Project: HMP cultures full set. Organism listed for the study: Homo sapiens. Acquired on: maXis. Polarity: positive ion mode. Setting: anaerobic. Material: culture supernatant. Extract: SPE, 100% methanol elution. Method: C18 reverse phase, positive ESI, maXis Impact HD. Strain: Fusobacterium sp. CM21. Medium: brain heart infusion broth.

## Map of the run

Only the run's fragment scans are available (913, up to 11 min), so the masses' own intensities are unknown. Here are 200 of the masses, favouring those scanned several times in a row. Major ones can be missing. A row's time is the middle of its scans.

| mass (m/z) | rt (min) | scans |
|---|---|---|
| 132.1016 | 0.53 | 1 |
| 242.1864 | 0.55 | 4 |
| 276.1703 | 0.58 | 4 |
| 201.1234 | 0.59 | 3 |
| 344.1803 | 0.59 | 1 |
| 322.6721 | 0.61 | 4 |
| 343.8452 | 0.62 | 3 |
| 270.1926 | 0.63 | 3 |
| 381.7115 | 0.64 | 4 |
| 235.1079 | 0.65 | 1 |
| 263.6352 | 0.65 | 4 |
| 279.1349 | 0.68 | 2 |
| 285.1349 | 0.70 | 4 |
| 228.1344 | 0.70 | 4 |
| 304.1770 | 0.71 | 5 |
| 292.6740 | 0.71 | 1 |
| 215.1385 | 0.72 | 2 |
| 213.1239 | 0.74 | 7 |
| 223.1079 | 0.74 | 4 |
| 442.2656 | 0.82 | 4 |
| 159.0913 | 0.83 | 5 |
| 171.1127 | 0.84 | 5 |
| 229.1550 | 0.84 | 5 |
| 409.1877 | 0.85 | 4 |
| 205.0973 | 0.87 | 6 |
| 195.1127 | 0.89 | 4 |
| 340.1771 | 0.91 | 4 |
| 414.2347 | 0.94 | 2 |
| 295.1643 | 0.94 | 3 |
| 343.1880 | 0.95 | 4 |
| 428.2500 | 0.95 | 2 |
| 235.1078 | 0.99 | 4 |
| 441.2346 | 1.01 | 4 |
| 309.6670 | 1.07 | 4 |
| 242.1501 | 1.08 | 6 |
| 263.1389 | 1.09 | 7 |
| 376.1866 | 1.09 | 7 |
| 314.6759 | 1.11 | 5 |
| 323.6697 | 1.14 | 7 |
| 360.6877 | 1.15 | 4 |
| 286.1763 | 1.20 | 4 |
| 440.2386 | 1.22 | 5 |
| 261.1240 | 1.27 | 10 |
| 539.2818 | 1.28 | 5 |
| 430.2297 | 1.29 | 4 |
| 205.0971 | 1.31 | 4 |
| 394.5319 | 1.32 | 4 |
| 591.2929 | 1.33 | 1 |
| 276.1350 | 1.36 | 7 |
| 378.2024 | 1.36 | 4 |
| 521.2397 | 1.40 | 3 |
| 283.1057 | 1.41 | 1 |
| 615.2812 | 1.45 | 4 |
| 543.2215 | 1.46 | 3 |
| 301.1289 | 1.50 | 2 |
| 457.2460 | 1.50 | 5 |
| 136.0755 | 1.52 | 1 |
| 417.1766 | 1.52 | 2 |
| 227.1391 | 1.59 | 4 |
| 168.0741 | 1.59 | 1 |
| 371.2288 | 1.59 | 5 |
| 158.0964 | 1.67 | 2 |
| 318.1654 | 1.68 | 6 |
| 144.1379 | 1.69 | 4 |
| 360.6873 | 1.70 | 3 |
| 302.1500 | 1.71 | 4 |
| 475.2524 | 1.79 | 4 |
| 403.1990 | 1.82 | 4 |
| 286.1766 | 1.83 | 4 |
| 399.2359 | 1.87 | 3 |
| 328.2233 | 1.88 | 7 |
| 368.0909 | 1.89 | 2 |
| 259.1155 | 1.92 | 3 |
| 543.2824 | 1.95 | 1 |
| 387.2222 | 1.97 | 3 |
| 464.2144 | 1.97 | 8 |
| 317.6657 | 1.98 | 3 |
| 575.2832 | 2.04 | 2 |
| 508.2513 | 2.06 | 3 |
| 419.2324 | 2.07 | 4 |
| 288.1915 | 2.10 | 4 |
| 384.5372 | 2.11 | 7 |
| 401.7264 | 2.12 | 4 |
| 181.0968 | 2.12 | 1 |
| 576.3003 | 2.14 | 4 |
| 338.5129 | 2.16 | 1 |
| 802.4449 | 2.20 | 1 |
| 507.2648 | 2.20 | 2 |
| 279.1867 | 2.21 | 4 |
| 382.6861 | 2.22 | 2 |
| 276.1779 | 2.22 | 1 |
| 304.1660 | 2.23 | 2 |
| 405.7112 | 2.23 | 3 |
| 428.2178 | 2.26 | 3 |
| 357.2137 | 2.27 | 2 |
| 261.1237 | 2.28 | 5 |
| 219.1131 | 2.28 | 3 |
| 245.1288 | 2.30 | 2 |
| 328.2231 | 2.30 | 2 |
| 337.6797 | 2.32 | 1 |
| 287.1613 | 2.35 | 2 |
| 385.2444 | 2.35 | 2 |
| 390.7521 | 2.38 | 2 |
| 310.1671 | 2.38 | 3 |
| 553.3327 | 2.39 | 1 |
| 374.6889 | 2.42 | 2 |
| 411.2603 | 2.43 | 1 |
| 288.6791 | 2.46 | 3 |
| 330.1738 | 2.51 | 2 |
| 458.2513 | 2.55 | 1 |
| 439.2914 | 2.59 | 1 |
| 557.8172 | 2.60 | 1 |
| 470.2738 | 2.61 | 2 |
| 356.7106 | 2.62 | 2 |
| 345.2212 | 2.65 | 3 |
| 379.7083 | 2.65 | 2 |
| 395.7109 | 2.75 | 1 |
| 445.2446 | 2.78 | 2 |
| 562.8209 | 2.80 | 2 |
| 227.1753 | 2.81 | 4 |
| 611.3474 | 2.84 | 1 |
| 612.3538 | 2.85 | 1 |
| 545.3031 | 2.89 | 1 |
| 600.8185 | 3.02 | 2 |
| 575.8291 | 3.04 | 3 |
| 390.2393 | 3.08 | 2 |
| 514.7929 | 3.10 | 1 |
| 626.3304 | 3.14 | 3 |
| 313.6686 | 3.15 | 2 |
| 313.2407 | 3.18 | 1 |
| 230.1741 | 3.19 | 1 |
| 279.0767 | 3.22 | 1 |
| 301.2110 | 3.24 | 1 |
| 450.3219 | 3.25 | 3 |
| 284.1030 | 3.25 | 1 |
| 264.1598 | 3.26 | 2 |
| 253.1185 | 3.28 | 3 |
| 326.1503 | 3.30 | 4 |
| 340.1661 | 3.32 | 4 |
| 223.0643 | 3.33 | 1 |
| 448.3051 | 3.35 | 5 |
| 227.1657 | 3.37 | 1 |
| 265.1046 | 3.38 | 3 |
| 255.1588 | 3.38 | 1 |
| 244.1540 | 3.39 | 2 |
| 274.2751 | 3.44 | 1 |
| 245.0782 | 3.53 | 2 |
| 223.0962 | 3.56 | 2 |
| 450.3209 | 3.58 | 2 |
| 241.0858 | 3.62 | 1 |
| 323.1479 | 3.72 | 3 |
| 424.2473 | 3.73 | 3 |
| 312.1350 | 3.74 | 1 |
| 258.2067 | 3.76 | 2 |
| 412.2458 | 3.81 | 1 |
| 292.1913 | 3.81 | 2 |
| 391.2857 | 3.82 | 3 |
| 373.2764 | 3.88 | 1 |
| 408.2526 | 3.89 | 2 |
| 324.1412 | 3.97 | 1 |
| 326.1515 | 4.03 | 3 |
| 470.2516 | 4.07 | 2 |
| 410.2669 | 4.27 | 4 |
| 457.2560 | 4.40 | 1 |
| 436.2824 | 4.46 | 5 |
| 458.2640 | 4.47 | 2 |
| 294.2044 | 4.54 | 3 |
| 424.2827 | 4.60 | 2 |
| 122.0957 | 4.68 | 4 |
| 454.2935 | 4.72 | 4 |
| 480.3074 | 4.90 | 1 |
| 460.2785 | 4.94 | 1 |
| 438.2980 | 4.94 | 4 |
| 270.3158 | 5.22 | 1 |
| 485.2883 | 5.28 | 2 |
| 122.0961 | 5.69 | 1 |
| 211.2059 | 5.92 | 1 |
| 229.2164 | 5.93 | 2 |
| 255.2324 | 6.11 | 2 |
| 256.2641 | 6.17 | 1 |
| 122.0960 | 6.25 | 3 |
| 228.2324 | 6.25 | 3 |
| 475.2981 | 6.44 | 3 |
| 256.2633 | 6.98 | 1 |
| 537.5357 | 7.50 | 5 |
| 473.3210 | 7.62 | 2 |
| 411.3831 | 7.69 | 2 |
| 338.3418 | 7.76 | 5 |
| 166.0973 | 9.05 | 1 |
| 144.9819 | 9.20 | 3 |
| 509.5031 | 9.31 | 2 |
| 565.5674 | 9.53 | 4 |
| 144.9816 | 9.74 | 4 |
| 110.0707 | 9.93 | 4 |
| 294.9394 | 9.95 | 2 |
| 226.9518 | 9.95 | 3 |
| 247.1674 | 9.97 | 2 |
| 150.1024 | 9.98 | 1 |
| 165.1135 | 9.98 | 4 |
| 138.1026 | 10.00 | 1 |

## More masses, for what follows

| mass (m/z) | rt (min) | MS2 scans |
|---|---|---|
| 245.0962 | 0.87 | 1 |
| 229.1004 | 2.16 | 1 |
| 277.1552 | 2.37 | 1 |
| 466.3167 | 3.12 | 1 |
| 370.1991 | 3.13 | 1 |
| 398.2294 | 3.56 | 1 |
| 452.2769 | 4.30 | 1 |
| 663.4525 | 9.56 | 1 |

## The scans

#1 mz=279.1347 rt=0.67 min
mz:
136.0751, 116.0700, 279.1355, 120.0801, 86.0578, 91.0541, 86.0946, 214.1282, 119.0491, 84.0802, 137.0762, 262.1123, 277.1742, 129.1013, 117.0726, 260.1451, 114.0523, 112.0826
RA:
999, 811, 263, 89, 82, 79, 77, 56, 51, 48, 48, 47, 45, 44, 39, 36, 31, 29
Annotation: Formula C14H18N2O4, ion [M+H]+. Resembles tyrosyl-proline (C1CC(C(=O)O)N(C(=O)C(N)Cc2ccc(O)cc2)C1) but not peak for peak; possibly an isomer.

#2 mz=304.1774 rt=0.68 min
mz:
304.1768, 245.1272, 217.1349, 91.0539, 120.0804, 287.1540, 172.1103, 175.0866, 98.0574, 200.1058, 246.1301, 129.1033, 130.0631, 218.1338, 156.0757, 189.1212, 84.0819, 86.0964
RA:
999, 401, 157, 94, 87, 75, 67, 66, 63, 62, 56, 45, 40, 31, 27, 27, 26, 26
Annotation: Likely N=C(N)NCCCC1NC(=O)C(Cc2ccccc2)NC1=O or a close isomer (C15H21N5O2, [M+H]+).

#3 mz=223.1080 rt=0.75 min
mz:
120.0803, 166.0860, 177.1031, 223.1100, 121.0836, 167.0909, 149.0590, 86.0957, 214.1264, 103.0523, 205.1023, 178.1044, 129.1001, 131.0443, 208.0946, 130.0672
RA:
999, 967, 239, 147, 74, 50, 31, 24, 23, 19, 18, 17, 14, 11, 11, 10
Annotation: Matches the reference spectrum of Glycyl-L-phenylalanine. Formula C11H14N2O3, ion [M+H]+, structure NCC(=O)NC(Cc1ccccc1)C(=O)O. Belongs to Carboxylic acids and derivatives.

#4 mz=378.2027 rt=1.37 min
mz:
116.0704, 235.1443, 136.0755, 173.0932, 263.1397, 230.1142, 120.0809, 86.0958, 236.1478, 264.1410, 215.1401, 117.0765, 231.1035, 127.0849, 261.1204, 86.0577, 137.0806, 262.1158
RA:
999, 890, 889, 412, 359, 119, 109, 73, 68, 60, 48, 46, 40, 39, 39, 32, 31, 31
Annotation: Tentatively Tyr-Val-Pro, CC(C)C(NC(=O)C(N)Cc1ccc(O)cc1)C(=O)N1CCCC1C(=O)O or a related isomer (C19H27N3O5, [M+H]+). Likely class: Carboxylic acids and derivatives.

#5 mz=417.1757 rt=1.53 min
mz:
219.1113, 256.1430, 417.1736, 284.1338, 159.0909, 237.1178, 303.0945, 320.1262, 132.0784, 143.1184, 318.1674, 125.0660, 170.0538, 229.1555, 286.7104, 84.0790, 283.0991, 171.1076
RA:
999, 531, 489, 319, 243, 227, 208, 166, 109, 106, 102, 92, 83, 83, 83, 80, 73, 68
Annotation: Likely O=C(O)CC(NC(=O)C(Cc1c[nH]c2ccccc12)NC(=O)C1CCCN1)C(=O)O or a close isomer (C20H24N4O6, [M+H]+). This scan alone may not settle the call.

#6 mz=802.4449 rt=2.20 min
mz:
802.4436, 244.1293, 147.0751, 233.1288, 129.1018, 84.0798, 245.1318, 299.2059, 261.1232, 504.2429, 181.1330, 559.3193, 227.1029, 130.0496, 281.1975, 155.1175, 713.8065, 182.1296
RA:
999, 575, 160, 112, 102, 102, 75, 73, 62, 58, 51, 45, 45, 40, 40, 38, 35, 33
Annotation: Tentatively CC(NC(=O)C(N)CCCCN)C(=O)NC(C(=O)N1CCCC1C(=O)NC(Cc1ccc(O)cc1)C(=O)N1CCCC1C(=O)NC(CCC(N)=O)C(=O)O)C(C)C or a related isomer (C38H59N9O10, [M+H]+). Likely class: Carboxylic acids and derivatives.

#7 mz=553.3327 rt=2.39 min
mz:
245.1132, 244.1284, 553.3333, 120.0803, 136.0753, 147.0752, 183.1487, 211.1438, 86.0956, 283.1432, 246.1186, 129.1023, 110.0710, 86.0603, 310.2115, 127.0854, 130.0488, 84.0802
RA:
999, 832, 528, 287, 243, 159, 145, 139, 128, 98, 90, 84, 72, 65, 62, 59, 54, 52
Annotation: Tentatively CC(C)CC(N)C(=O)N1CCCC1C(=O)NC(C(=O)N1CCCC1C(=O)NC(CCC(N)=O)C(=O)O)C(C)C or a related isomer (C26H44N6O7, [M+H]+).

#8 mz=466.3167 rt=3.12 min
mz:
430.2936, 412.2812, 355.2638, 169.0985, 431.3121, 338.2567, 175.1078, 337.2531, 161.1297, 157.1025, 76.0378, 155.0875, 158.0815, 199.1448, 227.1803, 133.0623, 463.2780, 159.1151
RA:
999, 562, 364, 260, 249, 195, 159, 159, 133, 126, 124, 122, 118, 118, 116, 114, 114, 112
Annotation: Losses from the precursor: 2 H2O to 430.2936. Tentatively glycocholic acid, CC(CCC(=O)NCC(=O)O)C1CCC2C3C(O)CC4CC(O)CCC4(C)C3CC(O)C12C or a related isomer (C26H43NO6, [M+H]+).

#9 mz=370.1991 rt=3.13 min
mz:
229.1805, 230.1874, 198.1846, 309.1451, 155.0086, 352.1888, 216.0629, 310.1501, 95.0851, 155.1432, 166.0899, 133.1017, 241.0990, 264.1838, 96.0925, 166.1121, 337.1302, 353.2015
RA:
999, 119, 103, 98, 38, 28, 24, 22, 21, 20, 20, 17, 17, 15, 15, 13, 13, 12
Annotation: Lipid: LPE 10:0 (C15H32NO7P, [M+H]+).

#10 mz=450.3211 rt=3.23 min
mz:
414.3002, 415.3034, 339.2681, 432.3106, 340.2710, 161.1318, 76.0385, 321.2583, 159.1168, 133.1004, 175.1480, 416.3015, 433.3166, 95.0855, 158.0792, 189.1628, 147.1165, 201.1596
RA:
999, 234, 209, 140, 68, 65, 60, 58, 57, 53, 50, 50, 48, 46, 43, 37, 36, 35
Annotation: Tentative: Glycoursodeoxycholic acid (C26H43NO5, [M+H]+), CC(CCC(=O)NCC(=O)O)C1CCC2C3C(O)CC4CC(O)CCC4(C)C3CCC12C, or a close isomer. The isomer glycodeoxycholic acid (CC(CCC(=O)NCC(=O)O)C1CCC2C3CCC4CC(O)CCC4(C)C3CC(O)C12C) fits about as well. (Steroids and steroid derivatives)

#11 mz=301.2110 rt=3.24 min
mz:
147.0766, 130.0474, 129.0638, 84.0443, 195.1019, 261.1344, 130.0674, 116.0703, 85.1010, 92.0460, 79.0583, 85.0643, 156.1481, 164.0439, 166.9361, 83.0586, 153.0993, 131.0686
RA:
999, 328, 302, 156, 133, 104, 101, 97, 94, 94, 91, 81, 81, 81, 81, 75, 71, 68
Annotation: Tentatively Gln-C10:0, CCCCCCCCCC(=O)NC(CCC(N)=O)C(=O)O or a related isomer (C15H28N2O4, [M+H]+). Likely class: Carboxylic acids and derivatives.
Structure candidates for C15H28N2O4 [M+H]+, most likely first: Gln-C10:0, CCCCCCCCCC(=O)NC(CCC(N)=O)C(=O)O, p=32%; something else, p=68%

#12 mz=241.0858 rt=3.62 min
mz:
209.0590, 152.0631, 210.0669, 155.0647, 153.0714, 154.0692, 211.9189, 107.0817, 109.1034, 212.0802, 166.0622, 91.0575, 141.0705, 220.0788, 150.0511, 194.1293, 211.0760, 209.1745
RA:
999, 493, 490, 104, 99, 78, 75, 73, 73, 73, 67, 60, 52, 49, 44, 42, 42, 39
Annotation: Losses from the precursor: CH4O to 209.0590. Likely Methyl 2-benzoylbenzoate, COC(=O)c1ccccc1C(=O)c1ccccc1 (C15H12O3, [M+H]+). Likely class: Benzene and substituted derivatives. This scan alone may not settle the call.
Structure candidates for C15H12O3 [M+H]+, most likely first: Methyl 2-benzoylbenzoate, COC(=O)c1ccccc1C(=O)c1ccccc1, p=73%; something else, p=27%

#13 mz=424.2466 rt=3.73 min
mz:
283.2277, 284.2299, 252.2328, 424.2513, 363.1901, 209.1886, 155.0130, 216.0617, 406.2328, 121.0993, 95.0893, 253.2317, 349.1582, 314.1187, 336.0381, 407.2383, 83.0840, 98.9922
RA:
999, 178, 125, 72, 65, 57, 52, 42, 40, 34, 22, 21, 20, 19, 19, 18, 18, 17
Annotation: Fragments are those of a lysophosphatidylethanolamine. Mass fits LPE 14:1, C19H38NO7P, as [M+H]+.

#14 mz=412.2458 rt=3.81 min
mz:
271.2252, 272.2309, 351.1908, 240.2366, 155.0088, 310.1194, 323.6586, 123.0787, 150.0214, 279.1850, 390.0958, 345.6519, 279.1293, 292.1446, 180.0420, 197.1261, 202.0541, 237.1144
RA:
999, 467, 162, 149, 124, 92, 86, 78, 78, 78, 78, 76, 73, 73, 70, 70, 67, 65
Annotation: Lipid: LPE 13:0 (C18H38NO7P, [M+H]+). Branching and the place of the chain on the backbone are not determined.

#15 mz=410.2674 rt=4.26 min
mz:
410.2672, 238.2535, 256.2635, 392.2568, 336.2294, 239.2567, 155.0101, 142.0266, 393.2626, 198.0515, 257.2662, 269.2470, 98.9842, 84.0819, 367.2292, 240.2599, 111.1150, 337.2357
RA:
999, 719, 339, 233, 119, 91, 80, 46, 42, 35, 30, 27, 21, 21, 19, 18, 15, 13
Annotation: Lipid LPE O-14:1 (C19H40NO6P, [M+H]+); chains and positions are not fixed.

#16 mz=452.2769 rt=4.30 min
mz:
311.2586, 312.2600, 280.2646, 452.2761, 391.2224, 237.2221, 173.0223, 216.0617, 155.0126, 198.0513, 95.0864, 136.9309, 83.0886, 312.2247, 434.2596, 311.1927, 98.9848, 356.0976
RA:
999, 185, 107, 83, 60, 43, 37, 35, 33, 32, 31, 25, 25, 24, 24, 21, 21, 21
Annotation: Lipid: LPE 16:1 (C21H42NO7P, [M+H]+). The chain is known only by its carbons and double bonds.

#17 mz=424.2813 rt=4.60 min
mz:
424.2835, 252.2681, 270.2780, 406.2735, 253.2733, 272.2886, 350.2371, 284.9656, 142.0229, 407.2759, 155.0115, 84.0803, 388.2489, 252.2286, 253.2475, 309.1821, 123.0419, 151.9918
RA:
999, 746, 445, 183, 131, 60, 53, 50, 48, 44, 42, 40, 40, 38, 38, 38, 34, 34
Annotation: Tentatively the lipid LPE O-15:1 (C20H42NO6P, [M+H]+). This scan alone may not settle the call.

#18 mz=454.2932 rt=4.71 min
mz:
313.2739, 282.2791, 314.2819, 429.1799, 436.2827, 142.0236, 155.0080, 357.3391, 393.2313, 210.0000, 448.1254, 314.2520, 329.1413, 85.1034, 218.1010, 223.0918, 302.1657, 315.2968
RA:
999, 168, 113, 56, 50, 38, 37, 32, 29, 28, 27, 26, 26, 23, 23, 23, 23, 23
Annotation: Fragments are those of a lysophosphatidylethanolamine. Mass fits LPE 16:0, C21H44NO7P, as [M+H]+.

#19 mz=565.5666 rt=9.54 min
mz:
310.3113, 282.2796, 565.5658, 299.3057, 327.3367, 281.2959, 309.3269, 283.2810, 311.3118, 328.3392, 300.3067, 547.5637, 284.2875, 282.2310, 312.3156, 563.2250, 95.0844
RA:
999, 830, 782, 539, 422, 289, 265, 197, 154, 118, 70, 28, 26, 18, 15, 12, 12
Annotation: Likely N-[2-(hexadecanoylamino)ethyl]octadecanamide, CCCCCCCCCCCCCCCCCC(=O)NCCNC(=O)CCCCCCCCCCCCCCC or a close isomer (C36H72N2O2, [M+H]+). Likely class: Fatty Acyls.

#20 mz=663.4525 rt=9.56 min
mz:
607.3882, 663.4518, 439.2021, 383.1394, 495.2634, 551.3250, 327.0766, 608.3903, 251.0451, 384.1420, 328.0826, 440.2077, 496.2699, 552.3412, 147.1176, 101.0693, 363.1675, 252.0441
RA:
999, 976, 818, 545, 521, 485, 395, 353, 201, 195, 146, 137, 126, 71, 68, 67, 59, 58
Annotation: C42H63O4P, [M+H]+: Tris(2,4-di-tert-butylphenyl)phosphate or an isomer (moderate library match). CC(C)(C)c1ccc(OP(=O)(Oc2ccc(C(C)(C)C)cc2C(C)(C)C)Oc2ccc(C(C)(C)C)cc2C(C)(C)C)c(C(C)(C)C)c1

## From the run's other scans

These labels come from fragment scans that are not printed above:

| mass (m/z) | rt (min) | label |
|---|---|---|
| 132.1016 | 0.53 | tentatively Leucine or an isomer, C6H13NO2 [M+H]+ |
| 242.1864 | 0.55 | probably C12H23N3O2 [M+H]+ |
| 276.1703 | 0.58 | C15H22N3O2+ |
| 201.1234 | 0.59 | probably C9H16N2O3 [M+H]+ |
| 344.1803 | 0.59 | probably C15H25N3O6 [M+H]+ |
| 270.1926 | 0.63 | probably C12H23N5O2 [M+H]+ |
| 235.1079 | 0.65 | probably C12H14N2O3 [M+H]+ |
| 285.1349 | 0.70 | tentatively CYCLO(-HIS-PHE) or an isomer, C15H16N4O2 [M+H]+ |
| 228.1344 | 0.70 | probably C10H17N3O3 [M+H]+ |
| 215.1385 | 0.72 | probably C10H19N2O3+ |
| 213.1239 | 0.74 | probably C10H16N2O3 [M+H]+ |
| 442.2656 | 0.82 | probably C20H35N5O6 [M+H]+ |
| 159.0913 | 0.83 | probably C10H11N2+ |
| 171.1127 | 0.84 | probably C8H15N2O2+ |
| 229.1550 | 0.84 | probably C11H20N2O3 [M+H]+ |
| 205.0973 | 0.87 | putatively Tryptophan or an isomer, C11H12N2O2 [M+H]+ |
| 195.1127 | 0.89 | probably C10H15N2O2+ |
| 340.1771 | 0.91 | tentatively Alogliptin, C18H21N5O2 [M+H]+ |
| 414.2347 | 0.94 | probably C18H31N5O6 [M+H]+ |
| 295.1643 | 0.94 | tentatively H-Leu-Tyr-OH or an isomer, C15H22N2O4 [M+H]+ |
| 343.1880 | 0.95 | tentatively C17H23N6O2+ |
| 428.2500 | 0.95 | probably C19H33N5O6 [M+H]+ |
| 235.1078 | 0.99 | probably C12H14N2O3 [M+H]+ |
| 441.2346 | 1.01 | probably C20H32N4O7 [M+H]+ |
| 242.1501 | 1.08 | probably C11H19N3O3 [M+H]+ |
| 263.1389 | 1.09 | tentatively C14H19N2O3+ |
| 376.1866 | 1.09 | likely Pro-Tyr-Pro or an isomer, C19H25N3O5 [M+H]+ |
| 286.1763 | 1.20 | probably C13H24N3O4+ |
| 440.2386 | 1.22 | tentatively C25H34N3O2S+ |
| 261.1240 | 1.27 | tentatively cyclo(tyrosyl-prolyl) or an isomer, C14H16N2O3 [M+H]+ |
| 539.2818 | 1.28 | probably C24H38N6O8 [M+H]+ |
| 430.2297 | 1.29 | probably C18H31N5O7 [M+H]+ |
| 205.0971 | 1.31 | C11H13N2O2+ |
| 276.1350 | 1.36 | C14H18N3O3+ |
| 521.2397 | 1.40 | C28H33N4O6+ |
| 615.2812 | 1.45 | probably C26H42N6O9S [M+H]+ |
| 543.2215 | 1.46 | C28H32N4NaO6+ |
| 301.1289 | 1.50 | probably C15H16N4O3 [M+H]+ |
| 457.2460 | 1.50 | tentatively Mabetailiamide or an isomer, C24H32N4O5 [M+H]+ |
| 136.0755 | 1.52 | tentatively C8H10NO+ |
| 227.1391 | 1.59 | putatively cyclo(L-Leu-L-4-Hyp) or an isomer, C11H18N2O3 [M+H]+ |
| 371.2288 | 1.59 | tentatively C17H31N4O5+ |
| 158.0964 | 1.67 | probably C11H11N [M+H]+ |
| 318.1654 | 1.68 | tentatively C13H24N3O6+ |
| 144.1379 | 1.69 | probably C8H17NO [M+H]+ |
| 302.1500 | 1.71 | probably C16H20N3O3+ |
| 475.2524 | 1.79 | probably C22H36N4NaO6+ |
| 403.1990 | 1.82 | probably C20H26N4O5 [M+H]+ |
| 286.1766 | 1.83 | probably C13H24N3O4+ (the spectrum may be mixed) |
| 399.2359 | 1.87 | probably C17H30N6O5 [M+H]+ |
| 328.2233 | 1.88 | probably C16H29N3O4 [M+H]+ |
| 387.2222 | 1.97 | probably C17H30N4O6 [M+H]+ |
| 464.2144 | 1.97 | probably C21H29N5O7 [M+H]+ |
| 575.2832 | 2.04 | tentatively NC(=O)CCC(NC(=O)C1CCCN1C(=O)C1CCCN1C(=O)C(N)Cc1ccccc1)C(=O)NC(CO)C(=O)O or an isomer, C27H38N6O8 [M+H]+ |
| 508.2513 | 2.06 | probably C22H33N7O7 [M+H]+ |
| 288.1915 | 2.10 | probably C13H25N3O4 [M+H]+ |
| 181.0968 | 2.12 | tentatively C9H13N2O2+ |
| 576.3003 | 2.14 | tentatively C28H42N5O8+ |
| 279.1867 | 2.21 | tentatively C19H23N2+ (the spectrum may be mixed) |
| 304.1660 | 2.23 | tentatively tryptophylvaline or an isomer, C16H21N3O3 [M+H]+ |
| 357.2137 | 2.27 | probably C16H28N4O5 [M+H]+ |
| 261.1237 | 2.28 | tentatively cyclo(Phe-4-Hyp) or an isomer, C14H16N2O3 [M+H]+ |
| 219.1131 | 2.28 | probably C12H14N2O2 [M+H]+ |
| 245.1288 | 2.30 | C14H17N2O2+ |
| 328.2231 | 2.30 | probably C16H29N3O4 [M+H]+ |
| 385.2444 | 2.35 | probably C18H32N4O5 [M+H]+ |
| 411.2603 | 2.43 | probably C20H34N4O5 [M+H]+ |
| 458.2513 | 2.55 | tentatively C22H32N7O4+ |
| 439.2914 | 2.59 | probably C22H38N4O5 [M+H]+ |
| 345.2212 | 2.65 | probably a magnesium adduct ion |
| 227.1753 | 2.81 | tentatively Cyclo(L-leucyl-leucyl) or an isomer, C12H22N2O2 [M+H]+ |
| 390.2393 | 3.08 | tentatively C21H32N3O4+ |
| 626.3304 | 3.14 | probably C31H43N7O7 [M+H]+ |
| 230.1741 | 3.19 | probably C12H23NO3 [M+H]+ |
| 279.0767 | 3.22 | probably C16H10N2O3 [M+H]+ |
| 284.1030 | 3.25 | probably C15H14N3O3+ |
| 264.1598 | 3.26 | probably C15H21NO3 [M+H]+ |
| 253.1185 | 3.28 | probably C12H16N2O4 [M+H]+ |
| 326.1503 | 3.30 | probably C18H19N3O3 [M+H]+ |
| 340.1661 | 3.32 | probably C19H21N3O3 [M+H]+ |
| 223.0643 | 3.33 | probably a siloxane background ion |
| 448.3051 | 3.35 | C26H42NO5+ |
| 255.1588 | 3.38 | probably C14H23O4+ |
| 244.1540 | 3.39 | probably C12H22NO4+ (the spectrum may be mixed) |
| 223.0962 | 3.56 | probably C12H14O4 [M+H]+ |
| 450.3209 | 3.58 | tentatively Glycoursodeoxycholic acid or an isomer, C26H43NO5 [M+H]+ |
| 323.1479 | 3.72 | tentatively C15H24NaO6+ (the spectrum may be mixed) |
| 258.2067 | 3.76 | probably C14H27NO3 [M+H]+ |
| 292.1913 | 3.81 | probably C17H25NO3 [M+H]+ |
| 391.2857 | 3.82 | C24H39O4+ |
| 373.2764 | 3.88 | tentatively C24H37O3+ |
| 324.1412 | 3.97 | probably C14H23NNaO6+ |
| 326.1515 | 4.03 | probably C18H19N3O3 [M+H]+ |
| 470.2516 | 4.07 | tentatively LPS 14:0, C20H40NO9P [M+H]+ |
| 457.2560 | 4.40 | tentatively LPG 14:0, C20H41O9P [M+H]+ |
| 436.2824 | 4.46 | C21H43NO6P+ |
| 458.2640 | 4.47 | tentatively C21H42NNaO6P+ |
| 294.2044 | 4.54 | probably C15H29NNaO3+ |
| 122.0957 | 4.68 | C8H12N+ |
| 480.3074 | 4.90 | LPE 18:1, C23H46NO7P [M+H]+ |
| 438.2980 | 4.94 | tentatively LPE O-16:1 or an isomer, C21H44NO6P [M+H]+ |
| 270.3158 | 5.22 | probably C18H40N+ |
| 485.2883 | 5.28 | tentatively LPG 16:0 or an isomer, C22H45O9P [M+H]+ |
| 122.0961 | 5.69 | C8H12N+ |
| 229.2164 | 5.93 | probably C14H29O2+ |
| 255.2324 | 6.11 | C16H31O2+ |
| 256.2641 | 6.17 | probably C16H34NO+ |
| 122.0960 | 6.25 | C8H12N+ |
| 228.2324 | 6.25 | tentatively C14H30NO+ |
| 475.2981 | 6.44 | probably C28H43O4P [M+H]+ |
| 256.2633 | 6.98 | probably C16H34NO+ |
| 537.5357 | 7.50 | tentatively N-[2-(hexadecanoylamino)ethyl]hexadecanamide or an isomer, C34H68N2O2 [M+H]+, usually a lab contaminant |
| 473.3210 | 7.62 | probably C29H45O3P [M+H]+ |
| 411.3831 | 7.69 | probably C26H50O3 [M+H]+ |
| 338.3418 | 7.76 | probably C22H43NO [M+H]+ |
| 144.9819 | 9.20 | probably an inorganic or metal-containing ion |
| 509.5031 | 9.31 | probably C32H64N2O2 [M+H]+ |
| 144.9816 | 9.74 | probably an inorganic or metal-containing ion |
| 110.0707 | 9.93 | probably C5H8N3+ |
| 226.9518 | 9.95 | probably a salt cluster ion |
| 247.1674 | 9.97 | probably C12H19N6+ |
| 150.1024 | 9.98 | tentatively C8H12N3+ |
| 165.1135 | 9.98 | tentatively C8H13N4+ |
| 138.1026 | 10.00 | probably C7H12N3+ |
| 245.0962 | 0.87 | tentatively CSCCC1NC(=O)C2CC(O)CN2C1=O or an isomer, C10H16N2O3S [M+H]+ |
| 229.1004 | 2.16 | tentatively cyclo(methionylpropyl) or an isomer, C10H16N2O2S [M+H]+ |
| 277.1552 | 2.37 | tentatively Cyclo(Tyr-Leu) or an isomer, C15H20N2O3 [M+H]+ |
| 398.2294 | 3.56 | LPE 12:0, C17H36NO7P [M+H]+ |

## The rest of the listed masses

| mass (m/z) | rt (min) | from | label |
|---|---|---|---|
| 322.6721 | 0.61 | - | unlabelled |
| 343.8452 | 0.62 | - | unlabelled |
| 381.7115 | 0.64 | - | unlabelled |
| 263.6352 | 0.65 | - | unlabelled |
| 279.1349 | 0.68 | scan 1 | tentatively tyrosyl-proline or an isomer, C14H18N2O4 [M+H]+ |
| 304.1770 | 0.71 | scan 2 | likely N=C(N)NCCCC1NC(=O)C(Cc2ccccc2)NC1=O or an isomer, C15H21N5O2 [M+H]+ |
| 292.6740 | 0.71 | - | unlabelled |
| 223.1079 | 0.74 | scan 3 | putatively Glycyl-L-phenylalanine, C11H14N2O3 [M+H]+ |
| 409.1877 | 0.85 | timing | probably [2M+H]+ of the molecule that gives 205.0973 (putatively Tryptophan or an isomer) |
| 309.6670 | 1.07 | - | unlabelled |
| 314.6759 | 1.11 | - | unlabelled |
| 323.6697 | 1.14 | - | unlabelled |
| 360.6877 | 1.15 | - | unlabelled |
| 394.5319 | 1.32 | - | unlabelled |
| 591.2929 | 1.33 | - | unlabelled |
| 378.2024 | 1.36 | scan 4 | tentatively Tyr-Val-Pro or an isomer, C19H27N3O5 [M+H]+ |
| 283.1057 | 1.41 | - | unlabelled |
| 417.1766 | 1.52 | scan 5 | likely O=C(O)CC(NC(=O)C(Cc1c[nH]c2ccccc12)NC(=O)C1CCCN1)C(=O)O or an isomer, C20H24N4O6 [M+H]+ |
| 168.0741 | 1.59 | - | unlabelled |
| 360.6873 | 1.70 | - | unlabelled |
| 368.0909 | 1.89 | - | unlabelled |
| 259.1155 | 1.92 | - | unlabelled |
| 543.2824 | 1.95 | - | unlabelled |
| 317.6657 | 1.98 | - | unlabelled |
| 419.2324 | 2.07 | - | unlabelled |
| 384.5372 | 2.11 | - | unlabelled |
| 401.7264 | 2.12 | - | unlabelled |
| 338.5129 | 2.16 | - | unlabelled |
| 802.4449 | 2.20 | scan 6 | tentatively CC(NC(=O)C(N)CCCCN)C(=O)NC(C(=O)N1CCCC1C(=O)NC(Cc1ccc(O)cc1)C(=O)N1CCCC1C(=O)NC(CCC(N)=O)C(=O)O)C(C)C or an isomer, C38H59N9O10 [M+H]+ |
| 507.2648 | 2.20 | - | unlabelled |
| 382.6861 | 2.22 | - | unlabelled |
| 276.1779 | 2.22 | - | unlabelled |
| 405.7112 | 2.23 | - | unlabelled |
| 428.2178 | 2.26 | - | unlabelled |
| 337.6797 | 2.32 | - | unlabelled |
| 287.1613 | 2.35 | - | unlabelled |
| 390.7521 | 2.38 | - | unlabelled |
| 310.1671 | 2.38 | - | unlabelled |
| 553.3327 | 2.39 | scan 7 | tentatively CC(C)CC(N)C(=O)N1CCCC1C(=O)NC(C(=O)N1CCCC1C(=O)NC(CCC(N)=O)C(=O)O)C(C)C or an isomer, C26H44N6O7 [M+H]+ |
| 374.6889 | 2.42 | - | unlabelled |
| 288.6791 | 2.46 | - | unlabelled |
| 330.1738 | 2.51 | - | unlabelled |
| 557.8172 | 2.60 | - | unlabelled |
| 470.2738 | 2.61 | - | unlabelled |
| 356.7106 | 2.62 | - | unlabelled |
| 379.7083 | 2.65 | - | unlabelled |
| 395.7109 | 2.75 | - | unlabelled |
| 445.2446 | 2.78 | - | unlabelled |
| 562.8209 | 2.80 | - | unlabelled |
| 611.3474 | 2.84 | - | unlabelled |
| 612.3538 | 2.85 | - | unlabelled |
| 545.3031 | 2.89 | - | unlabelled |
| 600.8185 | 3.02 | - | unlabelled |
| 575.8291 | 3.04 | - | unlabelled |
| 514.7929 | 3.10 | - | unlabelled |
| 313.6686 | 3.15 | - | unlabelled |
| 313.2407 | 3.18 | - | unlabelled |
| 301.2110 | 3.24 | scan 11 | tentatively Gln-C10:0 or an isomer, C15H28N2O4 [M+H]+ |
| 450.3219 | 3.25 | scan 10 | tentatively Glycoursodeoxycholic acid or an isomer, C26H43NO5 [M+H]+ |
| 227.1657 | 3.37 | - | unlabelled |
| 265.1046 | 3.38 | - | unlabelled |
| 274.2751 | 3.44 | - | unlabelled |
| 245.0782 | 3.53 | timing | probably [M+Na]+ of the molecule that gives 223.0962 (C12H14O4) |
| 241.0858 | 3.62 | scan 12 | likely Methyl 2-benzoylbenzoate, C15H12O3 [M+H]+, usually a lab contaminant |
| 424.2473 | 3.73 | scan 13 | LPE 14:1, C19H38NO7P [M+H]+ |
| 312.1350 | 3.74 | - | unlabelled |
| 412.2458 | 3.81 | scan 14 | LPE 13:0, C18H38NO7P [M+H]+ |
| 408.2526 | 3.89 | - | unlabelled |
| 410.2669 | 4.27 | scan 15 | LPE O-14:1, C19H40NO6P [M+H]+ |
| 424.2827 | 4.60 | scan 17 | tentatively LPE O-15:1, C20H42NO6P [M+H]+ |
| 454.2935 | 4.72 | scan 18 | LPE 16:0, C21H44NO7P [M+H]+ |
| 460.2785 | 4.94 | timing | probably [M+Na]+ of the molecule that gives 438.2980 (tentatively LPE O-16:1 or an isomer) |
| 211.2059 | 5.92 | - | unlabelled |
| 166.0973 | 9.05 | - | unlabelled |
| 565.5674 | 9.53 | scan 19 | likely N-[2-(hexadecanoylamino)ethyl]octadecanamide or an isomer, C36H72N2O2 [M+H]+, usually a lab contaminant |
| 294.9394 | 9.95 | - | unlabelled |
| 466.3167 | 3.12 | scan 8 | tentatively glycocholic acid or an isomer, C26H43NO6 [M+H]+ |
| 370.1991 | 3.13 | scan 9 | LPE 10:0, C15H32NO7P [M+H]+ |
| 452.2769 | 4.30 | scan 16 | LPE 16:1, C21H42NO7P [M+H]+ |
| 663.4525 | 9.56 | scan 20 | tentatively Tris(2,4-di-tert-butylphenyl)phosphate or an isomer, C42H63O4P [M+H]+, usually a lab contaminant |

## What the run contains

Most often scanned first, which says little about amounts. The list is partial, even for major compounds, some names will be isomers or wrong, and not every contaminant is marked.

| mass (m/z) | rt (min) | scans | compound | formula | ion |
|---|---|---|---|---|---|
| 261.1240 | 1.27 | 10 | tentatively cyclo(tyrosyl-prolyl) or an isomer | C14H16N2O3 | [M+H]+ |
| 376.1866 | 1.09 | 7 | likely Pro-Tyr-Pro or an isomer | C19H25N3O5 | [M+H]+ |
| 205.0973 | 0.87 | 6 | putatively Tryptophan or an isomer | C11H12N2O2 | [M+H]+ |
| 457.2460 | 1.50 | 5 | tentatively Mabetailiamide or an isomer | C24H32N4O5 | [M+H]+ |
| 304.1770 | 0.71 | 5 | likely N=C(N)NCCCC1NC(=O)C(Cc2ccccc2)NC1=O or an isomer | C15H21N5O2 | [M+H]+ |
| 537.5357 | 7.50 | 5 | tentatively N-[2-(hexadecanoylamino)ethyl]hexadecanamide or an isomer, usually a lab contaminant | C34H68N2O2 | [M+H]+ |
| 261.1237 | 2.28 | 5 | tentatively cyclo(Phe-4-Hyp) or an isomer | C14H16N2O3 | [M+H]+ |
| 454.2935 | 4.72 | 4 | LPE 16:0 | C21H44NO7P | [M+H]+ |
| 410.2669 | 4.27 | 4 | LPE O-14:1 | C19H40NO6P | [M+H]+ |
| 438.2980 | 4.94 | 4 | tentatively LPE O-16:1 or an isomer | C21H44NO6P | [M+H]+ |
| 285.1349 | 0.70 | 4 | tentatively CYCLO(-HIS-PHE) or an isomer | C15H16N4O2 | [M+H]+ |
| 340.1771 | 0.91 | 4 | tentatively Alogliptin | C18H21N5O2 | [M+H]+ |
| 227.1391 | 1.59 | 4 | putatively cyclo(L-Leu-L-4-Hyp) or an isomer | C11H18N2O3 | [M+H]+ |
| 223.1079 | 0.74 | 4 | putatively Glycyl-L-phenylalanine | C11H14N2O3 | [M+H]+ |
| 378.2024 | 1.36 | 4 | tentatively Tyr-Val-Pro or an isomer | C19H27N3O5 | [M+H]+ |
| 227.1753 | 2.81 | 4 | tentatively Cyclo(L-leucyl-leucyl) or an isomer | C12H22N2O2 | [M+H]+ |
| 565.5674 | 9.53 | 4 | likely N-[2-(hexadecanoylamino)ethyl]octadecanamide or an isomer, usually a lab contaminant | C36H72N2O2 | [M+H]+ |
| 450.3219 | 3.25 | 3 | tentatively Glycoursodeoxycholic acid or an isomer | C26H43NO5 | [M+H]+ |
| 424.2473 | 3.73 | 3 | LPE 14:1 | C19H38NO7P | [M+H]+ |
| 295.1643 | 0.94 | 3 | tentatively H-Leu-Tyr-OH or an isomer | C15H22N2O4 | [M+H]+ |
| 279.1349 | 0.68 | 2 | tentatively tyrosyl-proline or an isomer | C14H18N2O4 | [M+H]+ |
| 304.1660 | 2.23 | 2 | tentatively tryptophylvaline or an isomer | C16H21N3O3 | [M+H]+ |
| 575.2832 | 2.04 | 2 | tentatively NC(=O)CCC(NC(=O)C1CCCN1C(=O)C1CCCN1C(=O)C(N)Cc1ccccc1)C(=O)NC(CO)C(=O)O or an isomer | C27H38N6O8 | [M+H]+ |
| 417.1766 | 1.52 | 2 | likely O=C(O)CC(NC(=O)C(Cc1c[nH]c2ccccc12)NC(=O)C1CCCN1)C(=O)O or an isomer | C20H24N4O6 | [M+H]+ |
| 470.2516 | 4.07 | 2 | tentatively LPS 14:0 | C20H40NO9P | [M+H]+ |
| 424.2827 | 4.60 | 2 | tentatively LPE O-15:1 | C20H42NO6P | [M+H]+ |
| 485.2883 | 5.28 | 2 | tentatively LPG 16:0 or an isomer | C22H45O9P | [M+H]+ |
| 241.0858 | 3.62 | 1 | likely Methyl 2-benzoylbenzoate, usually a lab contaminant | C15H12O3 | [M+H]+ |
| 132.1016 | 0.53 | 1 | tentatively Leucine or an isomer | C6H13NO2 | [M+H]+ |
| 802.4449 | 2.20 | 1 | tentatively CC(NC(=O)C(N)CCCCN)C(=O)NC(C(=O)N1CCCC1C(=O)NC(Cc1ccc(O)cc1)C(=O)N1CCCC1C(=O)NC(CCC(N)=O)C(=O)O)C(C)C or an isomer | C38H59N9O10 | [M+H]+ |
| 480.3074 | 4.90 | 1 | LPE 18:1 | C23H46NO7P | [M+H]+ |
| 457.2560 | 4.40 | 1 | tentatively LPG 14:0 | C20H41O9P | [M+H]+ |
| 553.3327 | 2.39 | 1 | tentatively CC(C)CC(N)C(=O)N1CCCC1C(=O)NC(C(=O)N1CCCC1C(=O)NC(CCC(N)=O)C(=O)O)C(C)C or an isomer | C26H44N6O7 | [M+H]+ |
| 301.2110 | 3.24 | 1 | tentatively Gln-C10:0 or an isomer | C15H28N2O4 | [M+H]+ |
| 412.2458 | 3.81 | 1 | LPE 13:0 | C18H38NO7P | [M+H]+ |
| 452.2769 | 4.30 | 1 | LPE 16:1 | C21H42NO7P | [M+H]+ |
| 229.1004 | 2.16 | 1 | tentatively cyclo(methionylpropyl) or an isomer | C10H16N2O2S | [M+H]+ |
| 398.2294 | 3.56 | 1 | LPE 12:0 | C17H36NO7P | [M+H]+ |
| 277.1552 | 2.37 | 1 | tentatively Cyclo(Tyr-Leu) or an isomer | C15H20N2O3 | [M+H]+ |
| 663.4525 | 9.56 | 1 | tentatively Tris(2,4-di-tert-butylphenyl)phosphate or an isomer, usually a lab contaminant | C42H63O4P | [M+H]+ |
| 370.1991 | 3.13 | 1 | LPE 10:0 | C15H32NO7P | [M+H]+ |
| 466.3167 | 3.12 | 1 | tentatively glycocholic acid or an isomer | C26H43NO6 | [M+H]+ |
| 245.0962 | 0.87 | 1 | tentatively CSCCC1NC(=O)C2CC(O)CN2C1=O or an isomer | C10H16N2O3S | [M+H]+ |